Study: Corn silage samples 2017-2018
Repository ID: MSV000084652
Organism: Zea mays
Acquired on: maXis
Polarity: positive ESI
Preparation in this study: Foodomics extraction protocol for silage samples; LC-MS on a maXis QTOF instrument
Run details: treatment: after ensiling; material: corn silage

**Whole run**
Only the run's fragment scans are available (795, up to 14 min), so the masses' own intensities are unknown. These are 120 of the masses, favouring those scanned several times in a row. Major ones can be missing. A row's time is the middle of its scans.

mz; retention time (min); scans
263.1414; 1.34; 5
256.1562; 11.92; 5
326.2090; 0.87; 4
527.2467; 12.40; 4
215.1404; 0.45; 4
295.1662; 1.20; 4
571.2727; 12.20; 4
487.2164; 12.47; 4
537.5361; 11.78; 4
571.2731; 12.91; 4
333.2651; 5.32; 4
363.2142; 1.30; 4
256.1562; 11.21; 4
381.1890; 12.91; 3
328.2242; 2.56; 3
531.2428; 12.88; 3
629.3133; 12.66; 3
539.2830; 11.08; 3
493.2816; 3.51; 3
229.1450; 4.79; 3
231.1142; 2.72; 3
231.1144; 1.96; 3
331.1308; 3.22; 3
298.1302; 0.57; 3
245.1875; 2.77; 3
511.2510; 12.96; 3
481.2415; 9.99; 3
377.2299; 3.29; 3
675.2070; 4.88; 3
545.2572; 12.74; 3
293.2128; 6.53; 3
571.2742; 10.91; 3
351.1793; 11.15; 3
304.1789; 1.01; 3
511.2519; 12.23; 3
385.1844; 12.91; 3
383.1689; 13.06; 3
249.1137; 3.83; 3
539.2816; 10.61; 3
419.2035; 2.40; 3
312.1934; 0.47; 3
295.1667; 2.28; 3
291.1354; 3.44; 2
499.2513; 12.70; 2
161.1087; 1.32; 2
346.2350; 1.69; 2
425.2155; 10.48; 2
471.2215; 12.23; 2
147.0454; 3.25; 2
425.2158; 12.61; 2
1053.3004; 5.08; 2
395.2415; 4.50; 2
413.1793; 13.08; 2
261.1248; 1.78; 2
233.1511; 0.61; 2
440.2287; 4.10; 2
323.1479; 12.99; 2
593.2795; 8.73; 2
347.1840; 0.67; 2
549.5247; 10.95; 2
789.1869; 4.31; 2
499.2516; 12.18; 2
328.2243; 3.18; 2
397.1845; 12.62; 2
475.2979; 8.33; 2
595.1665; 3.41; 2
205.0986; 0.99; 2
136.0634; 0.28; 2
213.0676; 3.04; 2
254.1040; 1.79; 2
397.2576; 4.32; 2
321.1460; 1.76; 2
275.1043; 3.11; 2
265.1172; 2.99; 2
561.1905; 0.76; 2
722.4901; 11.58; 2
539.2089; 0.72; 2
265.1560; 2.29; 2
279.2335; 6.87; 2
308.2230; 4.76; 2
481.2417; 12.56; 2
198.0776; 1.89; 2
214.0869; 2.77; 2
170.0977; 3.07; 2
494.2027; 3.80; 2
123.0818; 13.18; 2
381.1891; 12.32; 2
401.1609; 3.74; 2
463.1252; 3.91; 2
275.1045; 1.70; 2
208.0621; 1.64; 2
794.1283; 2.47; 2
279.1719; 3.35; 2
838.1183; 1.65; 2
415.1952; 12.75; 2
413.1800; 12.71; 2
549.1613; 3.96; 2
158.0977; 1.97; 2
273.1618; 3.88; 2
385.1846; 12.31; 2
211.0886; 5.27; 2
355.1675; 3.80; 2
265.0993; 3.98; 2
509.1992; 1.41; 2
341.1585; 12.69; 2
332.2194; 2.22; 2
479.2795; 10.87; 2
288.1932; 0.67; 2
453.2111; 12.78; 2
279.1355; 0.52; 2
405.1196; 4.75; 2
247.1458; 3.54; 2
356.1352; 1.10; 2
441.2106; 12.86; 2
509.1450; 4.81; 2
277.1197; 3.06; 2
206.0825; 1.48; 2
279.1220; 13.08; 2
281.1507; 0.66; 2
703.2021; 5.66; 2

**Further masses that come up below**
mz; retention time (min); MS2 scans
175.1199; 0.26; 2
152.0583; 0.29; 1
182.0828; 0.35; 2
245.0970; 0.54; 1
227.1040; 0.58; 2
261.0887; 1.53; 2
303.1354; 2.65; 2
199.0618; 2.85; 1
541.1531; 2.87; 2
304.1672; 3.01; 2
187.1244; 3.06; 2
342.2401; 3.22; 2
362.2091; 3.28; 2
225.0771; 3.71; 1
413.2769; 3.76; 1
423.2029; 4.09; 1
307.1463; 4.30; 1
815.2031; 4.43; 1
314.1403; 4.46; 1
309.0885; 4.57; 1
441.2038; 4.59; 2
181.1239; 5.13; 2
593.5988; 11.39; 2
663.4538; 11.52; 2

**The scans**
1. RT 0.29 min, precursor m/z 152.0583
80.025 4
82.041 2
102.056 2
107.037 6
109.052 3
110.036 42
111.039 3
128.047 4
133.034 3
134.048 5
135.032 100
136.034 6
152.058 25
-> guanine, C5H5N5O, [M+H]+, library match (level 2). SMILES Nc1nc(O)c2[nH]cnc2n1 The spectrum does not separate it from Isoguanine (Nc1nc(=O)[nH]c2nc[nH]c12).
Peak formulas, by exact mass:
- 152.058 = C5H6N5O+ (precursor)
- 135.032 = C5H3N4O+
- 134.048 = C5H4N5+
- 110.036 = C4H4N3O+
- 109.052 = C4H5N4+

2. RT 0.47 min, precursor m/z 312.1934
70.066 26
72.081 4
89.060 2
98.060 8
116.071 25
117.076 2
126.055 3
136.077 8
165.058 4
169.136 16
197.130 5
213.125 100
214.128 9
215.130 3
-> Tentative: Val-pro-pro (C15H25N3O4, [M+H]+), OC(=O)C1CCCN1C(=O)C1CCCN1C(=O)C(N)C(C)C, or a close isomer.
Peak formulas, by exact mass:
- 213.125 = C10H17N2O3+
- 197.130 = C10H17N2O2+
- 169.136 = C9H17N2O+
- 116.071 = C5H10NO2+
- 72.081 = C4H10N+
- 70.066 = C4H8N+

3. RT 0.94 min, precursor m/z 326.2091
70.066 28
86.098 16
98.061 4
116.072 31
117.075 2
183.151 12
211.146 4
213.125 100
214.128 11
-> [M+H]+ of C16H27N3O4; a weak lead is Ile-Pro-Pro, CCC(C)C(N)C(=O)N1CCCC1C(=O)N1CCCC1C(=O)O or something close to it.
Peak formulas, by exact mass:
- 213.125 = C10H17N2O3+
- 183.151 = C10H19N2O+
- 116.072 = C5H10NO2+
- 86.098 = C5H12N+
- 70.066 = C4H8N+
Candidates for C16H27N3O4 [M+H]+, with the chance of each:
- Ile-Pro-Pro, CCC(C)C(N)C(=O)N1CCCC1C(=O)N1CCCC1C(=O)O 34%
- Leu-Pro-Pro, CC(C)CC(N)C(=O)N1CCCC1C(=O)N1CCCC1C(=O)O 30%
- not listed 36%

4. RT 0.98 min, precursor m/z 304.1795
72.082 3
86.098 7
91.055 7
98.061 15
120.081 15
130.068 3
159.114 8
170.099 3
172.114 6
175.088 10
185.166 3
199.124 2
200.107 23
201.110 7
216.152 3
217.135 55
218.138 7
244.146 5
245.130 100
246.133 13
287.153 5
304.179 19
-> [M+H]+ of C15H21N5O2; probably N=C(N)NCCCC1NC(=O)C(Cc2ccccc2)NC1=O or a near isomer.
Peak formulas, by exact mass:
- 304.179 = C15H22N5O2+ (precursor)
- 287.153 = C15H19N4O2+
- 245.130 = C14H17N2O2+
- 244.146 = C14H18N3O+
- 217.135 = C13H17N2O+
- 175.088 = C10H11N2O+
- 172.114 = C12H14N+
- 159.114 = C7H15N2O2+
- 120.081 = C8H10N+
- 98.061 = C5H8NO+
- 91.055 = C7H7+
- 86.098 = C5H12N+

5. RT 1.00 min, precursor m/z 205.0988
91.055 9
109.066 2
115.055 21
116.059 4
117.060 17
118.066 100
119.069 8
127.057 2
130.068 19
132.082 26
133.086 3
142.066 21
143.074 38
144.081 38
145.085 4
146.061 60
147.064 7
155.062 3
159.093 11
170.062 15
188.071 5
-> Putatively Tryptophan (C11H12N2O2, [M+H]+): NC(Cc1c[nH]c2ccccc12)C(=O)O.
Peak formulas, by exact mass:
- 188.071 = C11H10NO2+
- 170.062 = C11H8NO+
- 159.093 = C10H11N2+ tryptophan immonium
- 146.061 = C9H8NO+
- 144.081 = C10H10N+
- 142.066 = C10H8N+
- 132.082 = C9H10N+
- 130.068 = C9H8N+ indolylmethyl (quinolinium)
- 118.066 = C8H8N+
- 115.055 = C9H7+
- 91.055 = C7H7+

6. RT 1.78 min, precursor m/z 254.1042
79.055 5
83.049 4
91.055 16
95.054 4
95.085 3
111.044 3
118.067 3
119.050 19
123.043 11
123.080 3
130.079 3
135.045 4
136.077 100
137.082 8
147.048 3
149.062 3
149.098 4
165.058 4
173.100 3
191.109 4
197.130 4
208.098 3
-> [M+H]+ of C12H15NO5; best candidate, uncertain: N-Lactoyl-tyrosine (N-Lac-Tyr), CC(O)C(=O)NC(Cc1ccc(O)cc1)C(=O)O.
Peak formulas, by exact mass:
- 165.058 = C9H9O3+
- 149.098 = C10H13O+
- 136.077 = C8H10NO+
- 119.050 = C8H7O+
- 91.055 = C7H7+
- 79.055 = C6H7+
Candidates for C12H15NO5 [M+H]+, with the chance of each:
- N-Lactoyl-tyrosine (N-Lac-Tyr), CC(O)C(=O)NC(Cc1ccc(O)cc1)C(=O)O 65%
- not listed 35%

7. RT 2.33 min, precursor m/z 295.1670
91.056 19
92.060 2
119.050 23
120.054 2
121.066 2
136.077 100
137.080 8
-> Neutral formula C15H22N2O4 ([M+H]+); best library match H-Tyr-Leu-OH, SMILES CC(C)CC(NC(=O)C(N)Cc1ccc(O)cc1)C(=O)O. The isomer H-Tyr-Ile-OH (CCC(C)C(NC(=O)C(N)Cc1ccc(O)cc1)C(=O)O) fits about as well.
Peak formulas, by exact mass:
- 136.077 = C8H10NO+
- 121.066 = C8H9O+
- 119.050 = C8H7O+
- 91.056 = C7H7+

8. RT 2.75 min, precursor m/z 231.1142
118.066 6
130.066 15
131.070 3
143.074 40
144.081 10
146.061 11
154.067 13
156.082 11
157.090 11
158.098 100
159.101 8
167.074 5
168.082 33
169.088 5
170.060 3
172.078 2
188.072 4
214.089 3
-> [M+H]+, C13H14N2O2, CC1NC(C(=O)O)Cc2c1[nH]c1ccccc21, Tetrahydroharman-3-carboxylic acid [level 2].
Peak formulas, by exact mass:
- 214.089 = C13H12NO2+
- 188.072 = C11H10NO2+
- 168.082 = C12H10N+
- 158.098 = C11H12N+
- 156.082 = C11H10N+
- 154.067 = C11H8N+
- 146.061 = C9H8NO+
- 130.066 = C9H8N+ indolylmethyl (quinolinium)
- 118.066 = C8H8N+

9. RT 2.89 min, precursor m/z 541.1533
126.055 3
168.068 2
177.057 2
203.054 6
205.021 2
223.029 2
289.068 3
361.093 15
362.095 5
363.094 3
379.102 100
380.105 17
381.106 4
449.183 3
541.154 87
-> [M+Na]+ of Sibiricose A5 (C22H30O14); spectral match. COc1cc(C=CC(=O)OC2C(O)C(CO)OC2(CO)OC2OC(CO)C(O)C(O)C2O)ccc1O Stereochemistry is not determined.
Peak formulas, by exact mass:
- 541.154 = C22H30NaO14+ (precursor)
- 379.102 = C16H20NaO9+
- 361.093 = C16H18NaO8+
- 203.054 = C6H12NaO6+
- 177.057 = C10H9O3+

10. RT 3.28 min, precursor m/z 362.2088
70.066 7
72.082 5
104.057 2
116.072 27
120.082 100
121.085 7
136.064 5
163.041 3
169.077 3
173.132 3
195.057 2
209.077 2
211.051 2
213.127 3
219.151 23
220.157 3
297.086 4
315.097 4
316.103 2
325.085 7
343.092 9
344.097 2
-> [M+H]+ of C19H27N3O4; a weak lead is Phe-Val-Pro, CC(C)C(NC(=O)C(N)Cc1ccccc1)C(=O)N1CCCC1C(=O)O or something close to it.
Peak formulas, by exact mass:
- 219.151 = C13H19N2O+
- 120.082 = C8H10N+
- 116.072 = C5H10NO2+
- 72.082 = C4H10N+
- 70.066 = C4H8N+

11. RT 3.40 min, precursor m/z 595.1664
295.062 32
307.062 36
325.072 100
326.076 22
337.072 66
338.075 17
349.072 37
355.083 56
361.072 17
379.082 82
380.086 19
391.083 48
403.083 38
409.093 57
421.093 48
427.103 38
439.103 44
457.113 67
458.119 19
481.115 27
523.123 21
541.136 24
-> Vicenin 2, C27H30O15, [M+H]+, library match (level 2). SMILES O=c1cc(-c2ccc(O)cc2)oc2c(C3OC(CO)C(O)C(O)C3O)c(O)c(C3OC(CO)C(O)C(O)C3O)c(O)c12 Alternative with the same formula: 5,7-dihydroxy-3-(4-hydroxyphenyl)-6,8-bis[3,4,5-trihydroxy-6-(hydroxymethyl)oxan-2-yl]chromen-4-one (O=c1c(-c2ccc(O)cc2)coc2c(C3OC(CO)C(O)C(O)C3O)c(O)c(C3OC(CO)C(O)C(O)C3O)c(O)c12).
Peak formulas, by exact mass:
- 541.136 = C27H25O12+
- 481.115 = C25H21O10+
- 427.103 = C22H19O9+
- 355.083 = C19H15O7+
- 337.072 = C19H13O6+
- 325.072 = C18H13O6+
- 307.062 = C18H11O5+
- 295.062 = C17H11O5+

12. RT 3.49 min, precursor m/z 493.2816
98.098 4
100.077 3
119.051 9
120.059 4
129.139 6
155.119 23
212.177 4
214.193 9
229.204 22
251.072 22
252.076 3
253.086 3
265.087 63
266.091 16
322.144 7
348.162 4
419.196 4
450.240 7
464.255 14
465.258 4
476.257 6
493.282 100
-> [M+H]+ of C28H36N4O4; a weak lead is O=C1C2c3cc(ccc3OC2c2ccc(O)cc2)C2CC(O)=NCCCN1CCCCNCCCN2 or something close to it.
Peak formulas, by exact mass:
- 493.282 = C28H37N4O4+ (precursor)
- 476.257 = C28H34N3O4+
- 464.255 = C27H34N3O4+
- 450.240 = C26H32N3O4+
- 348.162 = C22H22NO3+
- 322.144 = C20H20NO3+
- 265.087 = C17H13O3+
- 251.072 = C16H11O3+
- 229.204 = C11H25N4O+
- 214.193 = C11H24N3O+
- 212.177 = C11H22N3O+
- 155.119 = C8H15N2O+
- 129.139 = C7H17N2+
- 119.051 = C8H7O+
- 100.077 = C5H10NO+
- 98.098 = C6H12N+
Candidates for C28H36N4O4 [M+H]+, with the chance of each:
- O=C1C2c3cc(ccc3OC2c2ccc(O)cc2)C2CC(O)=NCCCN1CCCCNCCCN2 35%
- O=C1CC2NCCCNCCCCN(CCCN1)C(=O)C=Cc1ccc(O)c(c1)Oc1ccc2cc1 12%
- O=C1CC2NCCCNCCCCN(CCCN1)C(=O)C1c3c(cccc32)OC1c1ccc(O)cc1 11%
- O=C1CC2NCCCCNCCCN(CCCN1)C(=O)C1c3cc2ccc3OC1c1ccc(O)cc1 6%
- not listed 36%

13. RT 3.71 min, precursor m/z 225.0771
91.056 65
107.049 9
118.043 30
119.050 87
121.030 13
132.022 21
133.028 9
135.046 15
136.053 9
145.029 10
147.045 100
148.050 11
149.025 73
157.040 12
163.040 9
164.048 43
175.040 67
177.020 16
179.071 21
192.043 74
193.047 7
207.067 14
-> [M+H]+ of Sinapic acid (C11H12O5); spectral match. COc1cc(C=CC(=O)O)cc(OC)c1O.
Peak formulas, by exact mass:
- 207.067 = C11H11O4+
- 179.071 = C10H11O3+
- 177.020 = C9H5O4+
- 175.040 = C10H7O3+
- 163.040 = C9H7O3+ caffeoyl acylium
- 149.025 = C8H5O3+
- 147.045 = C9H7O2+ coumaroyl acylium
- 145.029 = C9H5O2+
- 135.046 = C8H7O2+
- 121.030 = C7H5O2+
- 119.050 = C8H7O+
- 107.049 = C7H7O+
- 91.056 = C7H7+ benzyl/tropylium

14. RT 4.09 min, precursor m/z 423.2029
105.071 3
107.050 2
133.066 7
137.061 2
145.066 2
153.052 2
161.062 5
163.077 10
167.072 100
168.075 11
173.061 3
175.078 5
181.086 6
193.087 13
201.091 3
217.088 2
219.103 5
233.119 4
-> [M+H]+ of C22H30O8; best candidate, uncertain: 5,5'-Dimethoxysecoisolariciresinol, COc1cc(CC(CO)C(CO)Cc2cc(OC)c(O)c(OC)c2)cc(OC)c1O.
Peak formulas, by exact mass:
- 219.103 = C13H15O3+
- 193.087 = C11H13O3+
- 181.086 = C10H13O3+
- 175.078 = C11H11O2+
- 167.072 = C9H11O3+
- 163.077 = C10H11O2+
- 161.062 = C10H9O2+
- 133.066 = C9H9O+
Candidates for C22H30O8 [M+H]+, with the chance of each:
- 5,5'-Dimethoxysecoisolariciresinol, COc1cc(CC(CO)C(CO)Cc2cc(OC)c(O)c(OC)c2)cc(OC)c1O 54%
- COc1cc(CC(O)C(O)CC(O)CCc2cc(OC)c(O)c(OC)c2)ccc1O 4%
- not listed 42%

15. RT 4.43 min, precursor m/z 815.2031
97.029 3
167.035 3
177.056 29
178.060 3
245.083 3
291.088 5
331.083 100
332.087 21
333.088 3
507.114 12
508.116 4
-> COc1cc(-c2cc(=O)c3c(O)cc(OC4OC(C(=O)O)C(O)C(O)C4OC4OC(COC(=O)C=Cc5ccc(O)cc5)C(O)C(O)C4O)cc3o2)cc(OC)c1O or a close isomer (C38H38O20, [M+H]+). Class: Flavonoids.
Peak formulas, by exact mass:
- 507.114 = C23H23O13+
- 331.083 = C17H15O7+
- 291.088 = C15H15O6+
- 177.056 = C10H9O3+

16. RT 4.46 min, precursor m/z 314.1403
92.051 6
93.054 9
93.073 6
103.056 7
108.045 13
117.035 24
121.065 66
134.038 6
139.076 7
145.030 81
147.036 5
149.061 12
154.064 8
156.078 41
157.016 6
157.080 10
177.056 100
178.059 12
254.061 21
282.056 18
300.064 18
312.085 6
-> Formula C18H19NO4, ion [M+H]+. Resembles feruloyltyramine (COc1cc(C=CC(=O)NCCc2ccc(O)cc2)ccc1O) but not peak for peak; possibly an isomer.
Peak formulas, by exact mass:
- 177.056 = C10H9O3+
- 149.061 = C9H9O2+
- 145.030 = C9H5O2+
- 121.065 = C8H9O+
- 117.035 = C8H5O+
- 103.056 = C8H7+

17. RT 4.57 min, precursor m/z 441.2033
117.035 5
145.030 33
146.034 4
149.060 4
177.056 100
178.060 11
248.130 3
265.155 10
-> [M+H]+ of Diferuloyl putrescine (C24H28N2O6); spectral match. COc1cc(C=CC(=O)NCCCCNC(=O)C=Cc2ccc(O)c(OC)c2)ccc1O.
Peak formulas, by exact mass:
- 265.155 = C14H21N2O3+
- 248.130 = C14H18NO3+
- 177.056 = C10H9O3+ feruloyl acylium
- 149.060 = C9H9O2+
- 145.030 = C9H5O2+
- 117.035 = C8H5O+

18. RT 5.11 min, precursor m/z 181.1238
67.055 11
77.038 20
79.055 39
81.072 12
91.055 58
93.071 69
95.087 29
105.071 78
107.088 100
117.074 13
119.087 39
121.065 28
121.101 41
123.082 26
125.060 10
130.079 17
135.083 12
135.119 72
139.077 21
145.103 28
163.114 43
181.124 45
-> [M+H]+ of C11H16O2. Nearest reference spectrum Dihydroactinidiolide, CC1(C)CCCC2(C)OC(=O)C=C12; the fit is partial, so an isomer is as likely.
Peak formulas, by exact mass:
- 181.124 = C11H17O2+ (precursor)
- 163.114 = C11H15O+
- 145.103 = C11H13+
- 139.077 = C8H11O2+
- 135.119 = C10H15+
- 125.060 = C7H9O2+
- 123.082 = C8H11O+
- 121.101 = C9H13+
- 121.065 = C8H9O+
- 119.087 = C9H11+
- 107.088 = C8H11+
- 105.071 = C8H9+
- 95.087 = C7H11+
- 93.071 = C7H9+
- 91.055 = C7H7+
- 81.072 = C6H9+
- 79.055 = C6H7+
- 77.038 = C6H5+
- 67.055 = C5H7+

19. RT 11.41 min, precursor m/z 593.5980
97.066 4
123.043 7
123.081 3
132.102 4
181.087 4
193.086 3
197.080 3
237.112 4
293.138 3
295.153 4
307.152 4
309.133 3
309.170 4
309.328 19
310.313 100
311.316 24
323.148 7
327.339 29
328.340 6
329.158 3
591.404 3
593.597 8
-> [M+H]+ of C38H76N2O2; probably CCCCCCCCCCCCCCCCCC(=O)NCCNC(=O)CCCCCCCCCCCCCCCCC or a near isomer.
Peak formulas, by exact mass:
- 593.597 = C38H77N2O2+ (precursor)
- 327.339 = C20H43N2O+
- 310.313 = C20H40NO+
- 309.328 = C20H41N2+

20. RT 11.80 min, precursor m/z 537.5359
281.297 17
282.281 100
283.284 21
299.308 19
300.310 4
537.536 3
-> [M+H]+ of C34H68N2O2; a weak lead is N-[2-(hexadecanoylamino)ethyl]hexadecanamide, CCCCCCCCCCCCCCCC(=O)NCCNC(=O)CCCCCCCCCCCCCCC or something close to it.
Peak formulas, by exact mass:
- 537.536 = C34H69N2O2+ (precursor)
- 299.308 = C18H39N2O+
- 282.281 = C18H36NO+
- 281.297 = C18H37N2+

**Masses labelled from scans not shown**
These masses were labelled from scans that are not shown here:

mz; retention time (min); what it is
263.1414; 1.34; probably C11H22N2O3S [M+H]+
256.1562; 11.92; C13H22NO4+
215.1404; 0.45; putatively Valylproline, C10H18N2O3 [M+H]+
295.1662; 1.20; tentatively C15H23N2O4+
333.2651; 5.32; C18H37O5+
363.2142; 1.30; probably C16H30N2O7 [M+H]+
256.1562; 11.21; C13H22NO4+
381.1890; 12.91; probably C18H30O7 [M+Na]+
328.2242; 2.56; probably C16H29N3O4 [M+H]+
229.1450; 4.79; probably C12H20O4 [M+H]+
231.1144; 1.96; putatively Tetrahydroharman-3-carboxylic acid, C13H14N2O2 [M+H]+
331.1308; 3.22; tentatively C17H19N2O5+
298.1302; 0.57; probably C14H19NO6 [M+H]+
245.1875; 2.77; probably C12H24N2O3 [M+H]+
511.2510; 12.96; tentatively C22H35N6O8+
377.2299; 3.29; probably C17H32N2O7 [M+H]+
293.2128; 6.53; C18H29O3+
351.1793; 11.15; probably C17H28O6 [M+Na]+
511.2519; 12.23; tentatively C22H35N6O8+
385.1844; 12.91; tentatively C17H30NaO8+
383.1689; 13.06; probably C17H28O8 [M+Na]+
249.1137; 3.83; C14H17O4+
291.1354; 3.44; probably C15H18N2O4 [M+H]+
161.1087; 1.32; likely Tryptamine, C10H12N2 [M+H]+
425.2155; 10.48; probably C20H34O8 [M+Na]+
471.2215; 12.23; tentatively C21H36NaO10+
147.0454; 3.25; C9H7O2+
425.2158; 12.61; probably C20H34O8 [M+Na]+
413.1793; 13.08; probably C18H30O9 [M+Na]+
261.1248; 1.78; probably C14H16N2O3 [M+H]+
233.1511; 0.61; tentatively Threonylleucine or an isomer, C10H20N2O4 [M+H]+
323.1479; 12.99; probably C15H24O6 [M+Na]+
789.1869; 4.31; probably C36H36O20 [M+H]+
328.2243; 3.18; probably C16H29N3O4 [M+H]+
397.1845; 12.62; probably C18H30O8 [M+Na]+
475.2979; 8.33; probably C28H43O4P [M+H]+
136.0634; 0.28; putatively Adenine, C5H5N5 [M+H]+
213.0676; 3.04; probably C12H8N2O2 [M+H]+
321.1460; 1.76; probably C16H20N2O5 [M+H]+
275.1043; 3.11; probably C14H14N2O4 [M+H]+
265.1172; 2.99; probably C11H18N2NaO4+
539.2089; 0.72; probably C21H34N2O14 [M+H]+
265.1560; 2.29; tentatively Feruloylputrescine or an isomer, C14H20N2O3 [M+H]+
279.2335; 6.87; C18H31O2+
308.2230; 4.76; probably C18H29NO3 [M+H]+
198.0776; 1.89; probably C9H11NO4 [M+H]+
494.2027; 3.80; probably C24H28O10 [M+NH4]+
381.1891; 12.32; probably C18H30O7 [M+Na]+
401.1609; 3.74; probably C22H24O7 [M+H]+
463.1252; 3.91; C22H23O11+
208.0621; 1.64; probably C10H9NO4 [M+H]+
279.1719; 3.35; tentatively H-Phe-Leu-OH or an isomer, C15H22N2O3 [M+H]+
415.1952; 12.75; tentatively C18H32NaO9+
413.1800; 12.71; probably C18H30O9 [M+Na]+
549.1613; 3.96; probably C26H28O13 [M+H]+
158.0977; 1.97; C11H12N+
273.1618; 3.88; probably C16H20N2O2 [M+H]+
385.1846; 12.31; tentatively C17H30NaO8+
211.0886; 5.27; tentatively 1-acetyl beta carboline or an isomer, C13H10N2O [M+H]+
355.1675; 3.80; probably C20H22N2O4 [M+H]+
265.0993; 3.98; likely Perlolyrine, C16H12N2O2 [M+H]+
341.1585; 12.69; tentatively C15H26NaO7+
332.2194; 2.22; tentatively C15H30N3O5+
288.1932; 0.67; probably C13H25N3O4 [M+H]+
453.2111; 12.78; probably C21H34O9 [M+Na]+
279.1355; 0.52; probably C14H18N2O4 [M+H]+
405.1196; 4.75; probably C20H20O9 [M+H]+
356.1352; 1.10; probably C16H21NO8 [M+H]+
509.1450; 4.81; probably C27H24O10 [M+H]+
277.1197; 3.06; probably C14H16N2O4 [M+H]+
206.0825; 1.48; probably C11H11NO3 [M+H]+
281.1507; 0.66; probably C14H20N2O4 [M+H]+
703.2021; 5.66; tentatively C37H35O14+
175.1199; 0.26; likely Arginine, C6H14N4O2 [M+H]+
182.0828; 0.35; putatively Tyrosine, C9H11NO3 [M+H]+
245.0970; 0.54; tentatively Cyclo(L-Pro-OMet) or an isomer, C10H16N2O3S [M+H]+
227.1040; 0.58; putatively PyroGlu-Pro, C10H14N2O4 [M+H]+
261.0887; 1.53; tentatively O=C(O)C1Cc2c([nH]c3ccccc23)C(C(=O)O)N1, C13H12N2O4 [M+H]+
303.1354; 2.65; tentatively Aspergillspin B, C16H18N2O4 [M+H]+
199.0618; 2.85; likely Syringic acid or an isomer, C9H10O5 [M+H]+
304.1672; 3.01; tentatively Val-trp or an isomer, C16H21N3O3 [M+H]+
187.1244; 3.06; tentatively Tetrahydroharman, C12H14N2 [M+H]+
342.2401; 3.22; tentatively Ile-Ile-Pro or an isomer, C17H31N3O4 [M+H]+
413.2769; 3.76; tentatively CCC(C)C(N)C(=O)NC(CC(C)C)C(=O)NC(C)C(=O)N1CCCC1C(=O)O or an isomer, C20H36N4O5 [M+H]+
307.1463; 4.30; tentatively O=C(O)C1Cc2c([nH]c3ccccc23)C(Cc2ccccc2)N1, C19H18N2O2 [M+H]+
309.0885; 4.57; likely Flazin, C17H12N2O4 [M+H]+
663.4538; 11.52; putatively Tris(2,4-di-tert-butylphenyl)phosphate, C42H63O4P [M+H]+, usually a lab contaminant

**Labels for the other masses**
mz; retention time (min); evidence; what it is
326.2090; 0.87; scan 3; tentatively Ile-Pro-Pro or an isomer, C16H27N3O4 [M+H]+
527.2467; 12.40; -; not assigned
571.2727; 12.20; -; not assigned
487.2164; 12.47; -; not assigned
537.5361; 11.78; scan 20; tentatively N-[2-(hexadecanoylamino)ethyl]hexadecanamide or an isomer, C34H68N2O2 [M+H]+, usually a lab contaminant
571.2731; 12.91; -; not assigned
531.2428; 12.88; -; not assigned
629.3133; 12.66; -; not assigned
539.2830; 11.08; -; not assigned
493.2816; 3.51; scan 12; tentatively O=C1C2c3cc(ccc3OC2c2ccc(O)cc2)C2CC(O)=NCCCN1CCCCNCCCN2 or an isomer, C28H36N4O4 [M+H]+
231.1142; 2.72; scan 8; putatively Tetrahydroharman-3-carboxylic acid, C13H14N2O2 [M+H]+
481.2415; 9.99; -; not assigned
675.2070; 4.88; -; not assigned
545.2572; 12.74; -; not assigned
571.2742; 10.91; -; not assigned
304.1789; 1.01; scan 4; likely N=C(N)NCCCC1NC(=O)C(Cc2ccccc2)NC1=O or an isomer, C15H21N5O2 [M+H]+
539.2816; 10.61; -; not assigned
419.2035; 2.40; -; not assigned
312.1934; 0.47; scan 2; tentatively Val-pro-pro or an isomer, C15H25N3O4 [M+H]+
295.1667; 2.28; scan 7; putatively H-Tyr-Leu-OH or an isomer, C15H22N2O4 [M+H]+
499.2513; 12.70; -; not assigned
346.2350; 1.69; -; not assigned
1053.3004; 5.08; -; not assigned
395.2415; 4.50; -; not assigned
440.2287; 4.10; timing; probably [M+NH4]+ of the molecule that gives 423.2029 (tentatively 5,5'-Dimethoxysecoisolariciresinol)
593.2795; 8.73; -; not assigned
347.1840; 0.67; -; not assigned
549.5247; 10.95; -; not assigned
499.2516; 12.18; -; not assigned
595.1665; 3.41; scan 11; putatively Vicenin 2 or an isomer, C27H30O15 [M+H]+
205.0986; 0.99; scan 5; putatively Tryptophan, C11H12N2O2 [M+H]+
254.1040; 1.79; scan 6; tentatively N-Lactoyl-tyrosine (N-Lac-Tyr), C12H15NO5 [M+H]+
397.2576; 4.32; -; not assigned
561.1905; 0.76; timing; probably [M+Na]+ of the molecule that gives 539.2089 (C21H34N2O14)
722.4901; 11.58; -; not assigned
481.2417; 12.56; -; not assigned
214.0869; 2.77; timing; probably [M+H-NH3]+ of the molecule that gives 231.1142 (putatively Tetrahydroharman-3-carboxylic acid)
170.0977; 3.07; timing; probably [M+H-NH3]+ of the molecule that gives 187.1244 (tentatively Tetrahydroharman)
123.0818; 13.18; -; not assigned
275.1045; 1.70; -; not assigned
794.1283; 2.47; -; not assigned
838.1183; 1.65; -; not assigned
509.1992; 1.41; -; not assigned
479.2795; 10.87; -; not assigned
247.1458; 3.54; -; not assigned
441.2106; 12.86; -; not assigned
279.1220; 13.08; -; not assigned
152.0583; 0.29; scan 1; putatively guanine or an isomer, C5H5N5O [M+H]+
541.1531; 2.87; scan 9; putatively Sibiricose A5 or an isomer, C22H30O14 [M+Na]+
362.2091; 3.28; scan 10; tentatively Phe-Val-Pro or an isomer, C19H27N3O4 [M+H]+
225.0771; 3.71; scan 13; putatively Sinapic acid, C11H12O5 [M+H]+
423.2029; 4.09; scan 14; tentatively 5,5'-Dimethoxysecoisolariciresinol, C22H30O8 [M+H]+
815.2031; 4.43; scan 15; COc1cc(-c2cc(=O)c3c(O)cc(OC4OC(C(=O)O)C(O)C(O)C4OC4OC(COC(=O)C=Cc5ccc(O)cc5)C(O)C(O)C4O)cc3o2)cc(OC)c1O or an isomer, C38H38O20 [M+H]+
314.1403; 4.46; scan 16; tentatively feruloyltyramine or an isomer, C18H19NO4 [M+H]+
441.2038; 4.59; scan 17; putatively Diferuloyl putrescine, C24H28N2O6 [M+H]+
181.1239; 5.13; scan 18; tentatively Dihydroactinidiolide or an isomer, C11H16O2 [M+H]+
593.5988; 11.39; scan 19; likely CCCCCCCCCCCCCCCCCC(=O)NCCNC(=O)CCCCCCCCCCCCCCCCC or an isomer, C38H76N2O2 [M+H]+, usually a lab contaminant

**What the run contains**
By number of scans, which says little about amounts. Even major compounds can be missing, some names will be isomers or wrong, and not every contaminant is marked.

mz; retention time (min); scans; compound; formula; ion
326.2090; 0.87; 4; tentatively Ile-Pro-Pro or an isomer; C16H27N3O4; [M+H]+
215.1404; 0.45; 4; putatively Valylproline; C10H18N2O3; [M+H]+
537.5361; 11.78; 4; tentatively N-[2-(hexadecanoylamino)ethyl]hexadecanamide or an isomer, usually a lab contaminant; C34H68N2O2; [M+H]+
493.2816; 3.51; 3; tentatively O=C1C2c3cc(ccc3OC2c2ccc(O)cc2)C2CC(O)=NCCCN1CCCCNCCCN2 or an isomer; C28H36N4O4; [M+H]+
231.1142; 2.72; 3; putatively Tetrahydroharman-3-carboxylic acid; C13H14N2O2; [M+H]+
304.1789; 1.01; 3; likely N=C(N)NCCCC1NC(=O)C(Cc2ccccc2)NC1=O or an isomer; C15H21N5O2; [M+H]+
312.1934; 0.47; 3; tentatively Val-pro-pro or an isomer; C15H25N3O4; [M+H]+
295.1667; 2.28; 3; putatively H-Tyr-Leu-OH or an isomer; C15H22N2O4; [M+H]+
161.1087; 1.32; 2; likely Tryptamine; C10H12N2; [M+H]+
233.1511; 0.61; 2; tentatively Threonylleucine or an isomer; C10H20N2O4; [M+H]+
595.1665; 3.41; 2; putatively Vicenin 2 or an isomer; C27H30O15; [M+H]+
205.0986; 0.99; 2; putatively Tryptophan; C11H12N2O2; [M+H]+
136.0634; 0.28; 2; putatively Adenine; C5H5N5; [M+H]+
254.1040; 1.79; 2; tentatively N-Lactoyl-tyrosine (N-Lac-Tyr); C12H15NO5; [M+H]+
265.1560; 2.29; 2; tentatively Feruloylputrescine or an isomer; C14H20N2O3; [M+H]+
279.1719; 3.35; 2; tentatively H-Phe-Leu-OH or an isomer; C15H22N2O3; [M+H]+
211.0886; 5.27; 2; tentatively 1-acetyl beta carboline or an isomer; C13H10N2O; [M+H]+
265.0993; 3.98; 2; likely Perlolyrine; C16H12N2O2; [M+H]+
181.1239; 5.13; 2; tentatively Dihydroactinidiolide or an isomer; C11H16O2; [M+H]+
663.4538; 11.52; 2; putatively Tris(2,4-di-tert-butylphenyl)phosphate, usually a lab contaminant; C42H63O4P; [M+H]+
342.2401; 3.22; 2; tentatively Ile-Ile-Pro or an isomer; C17H31N3O4; [M+H]+
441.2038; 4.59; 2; putatively Diferuloyl putrescine; C24H28N2O6; [M+H]+
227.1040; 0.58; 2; putatively PyroGlu-Pro; C10H14N2O4; [M+H]+
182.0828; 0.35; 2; putatively Tyrosine; C9H11NO3; [M+H]+
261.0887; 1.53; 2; tentatively O=C(O)C1Cc2c([nH]c3ccccc23)C(C(=O)O)N1; C13H12N2O4; [M+H]+
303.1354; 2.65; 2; tentatively Aspergillspin B; C16H18N2O4; [M+H]+
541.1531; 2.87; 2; putatively Sibiricose A5 or an isomer; C22H30O14; [M+Na]+
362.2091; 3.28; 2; tentatively Phe-Val-Pro or an isomer; C19H27N3O4; [M+H]+
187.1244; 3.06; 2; tentatively Tetrahydroharman; C12H14N2; [M+H]+
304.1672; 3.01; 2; tentatively Val-trp or an isomer; C16H21N3O3; [M+H]+
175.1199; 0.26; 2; likely Arginine; C6H14N4O2; [M+H]+
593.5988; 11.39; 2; likely CCCCCCCCCCCCCCCCCC(=O)NCCNC(=O)CCCCCCCCCCCCCCCCC or an isomer, usually a lab contaminant; C38H76N2O2; [M+H]+
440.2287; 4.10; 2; tentatively 5,5'-Dimethoxysecoisolariciresinol; C22H30O8; probably [M+NH4]+
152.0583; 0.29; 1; putatively guanine or an isomer; C5H5N5O; [M+H]+
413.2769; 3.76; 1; tentatively CCC(C)C(N)C(=O)NC(CC(C)C)C(=O)NC(C)C(=O)N1CCCC1C(=O)O or an isomer; C20H36N4O5; [M+H]+
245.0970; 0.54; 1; tentatively Cyclo(L-Pro-OMet) or an isomer; C10H16N2O3S; [M+H]+
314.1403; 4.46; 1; tentatively feruloyltyramine or an isomer; C18H19NO4; [M+H]+
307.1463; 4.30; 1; tentatively O=C(O)C1Cc2c([nH]c3ccccc23)C(Cc2ccccc2)N1; C19H18N2O2; [M+H]+
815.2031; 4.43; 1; COc1cc(-c2cc(=O)c3c(O)cc(OC4OC(C(=O)O)C(O)C(O)C4OC4OC(COC(=O)C=Cc5ccc(O)cc5)C(O)C(O)C4O)cc3o2)cc(OC)c1O or an isomer; C38H38O20; [M+H]+
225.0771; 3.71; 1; putatively Sinapic acid; C11H12O5; [M+H]+
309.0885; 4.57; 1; likely Flazin; C17H12N2O4; [M+H]+
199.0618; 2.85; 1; likely Syringic acid or an isomer; C9H10O5; [M+H]+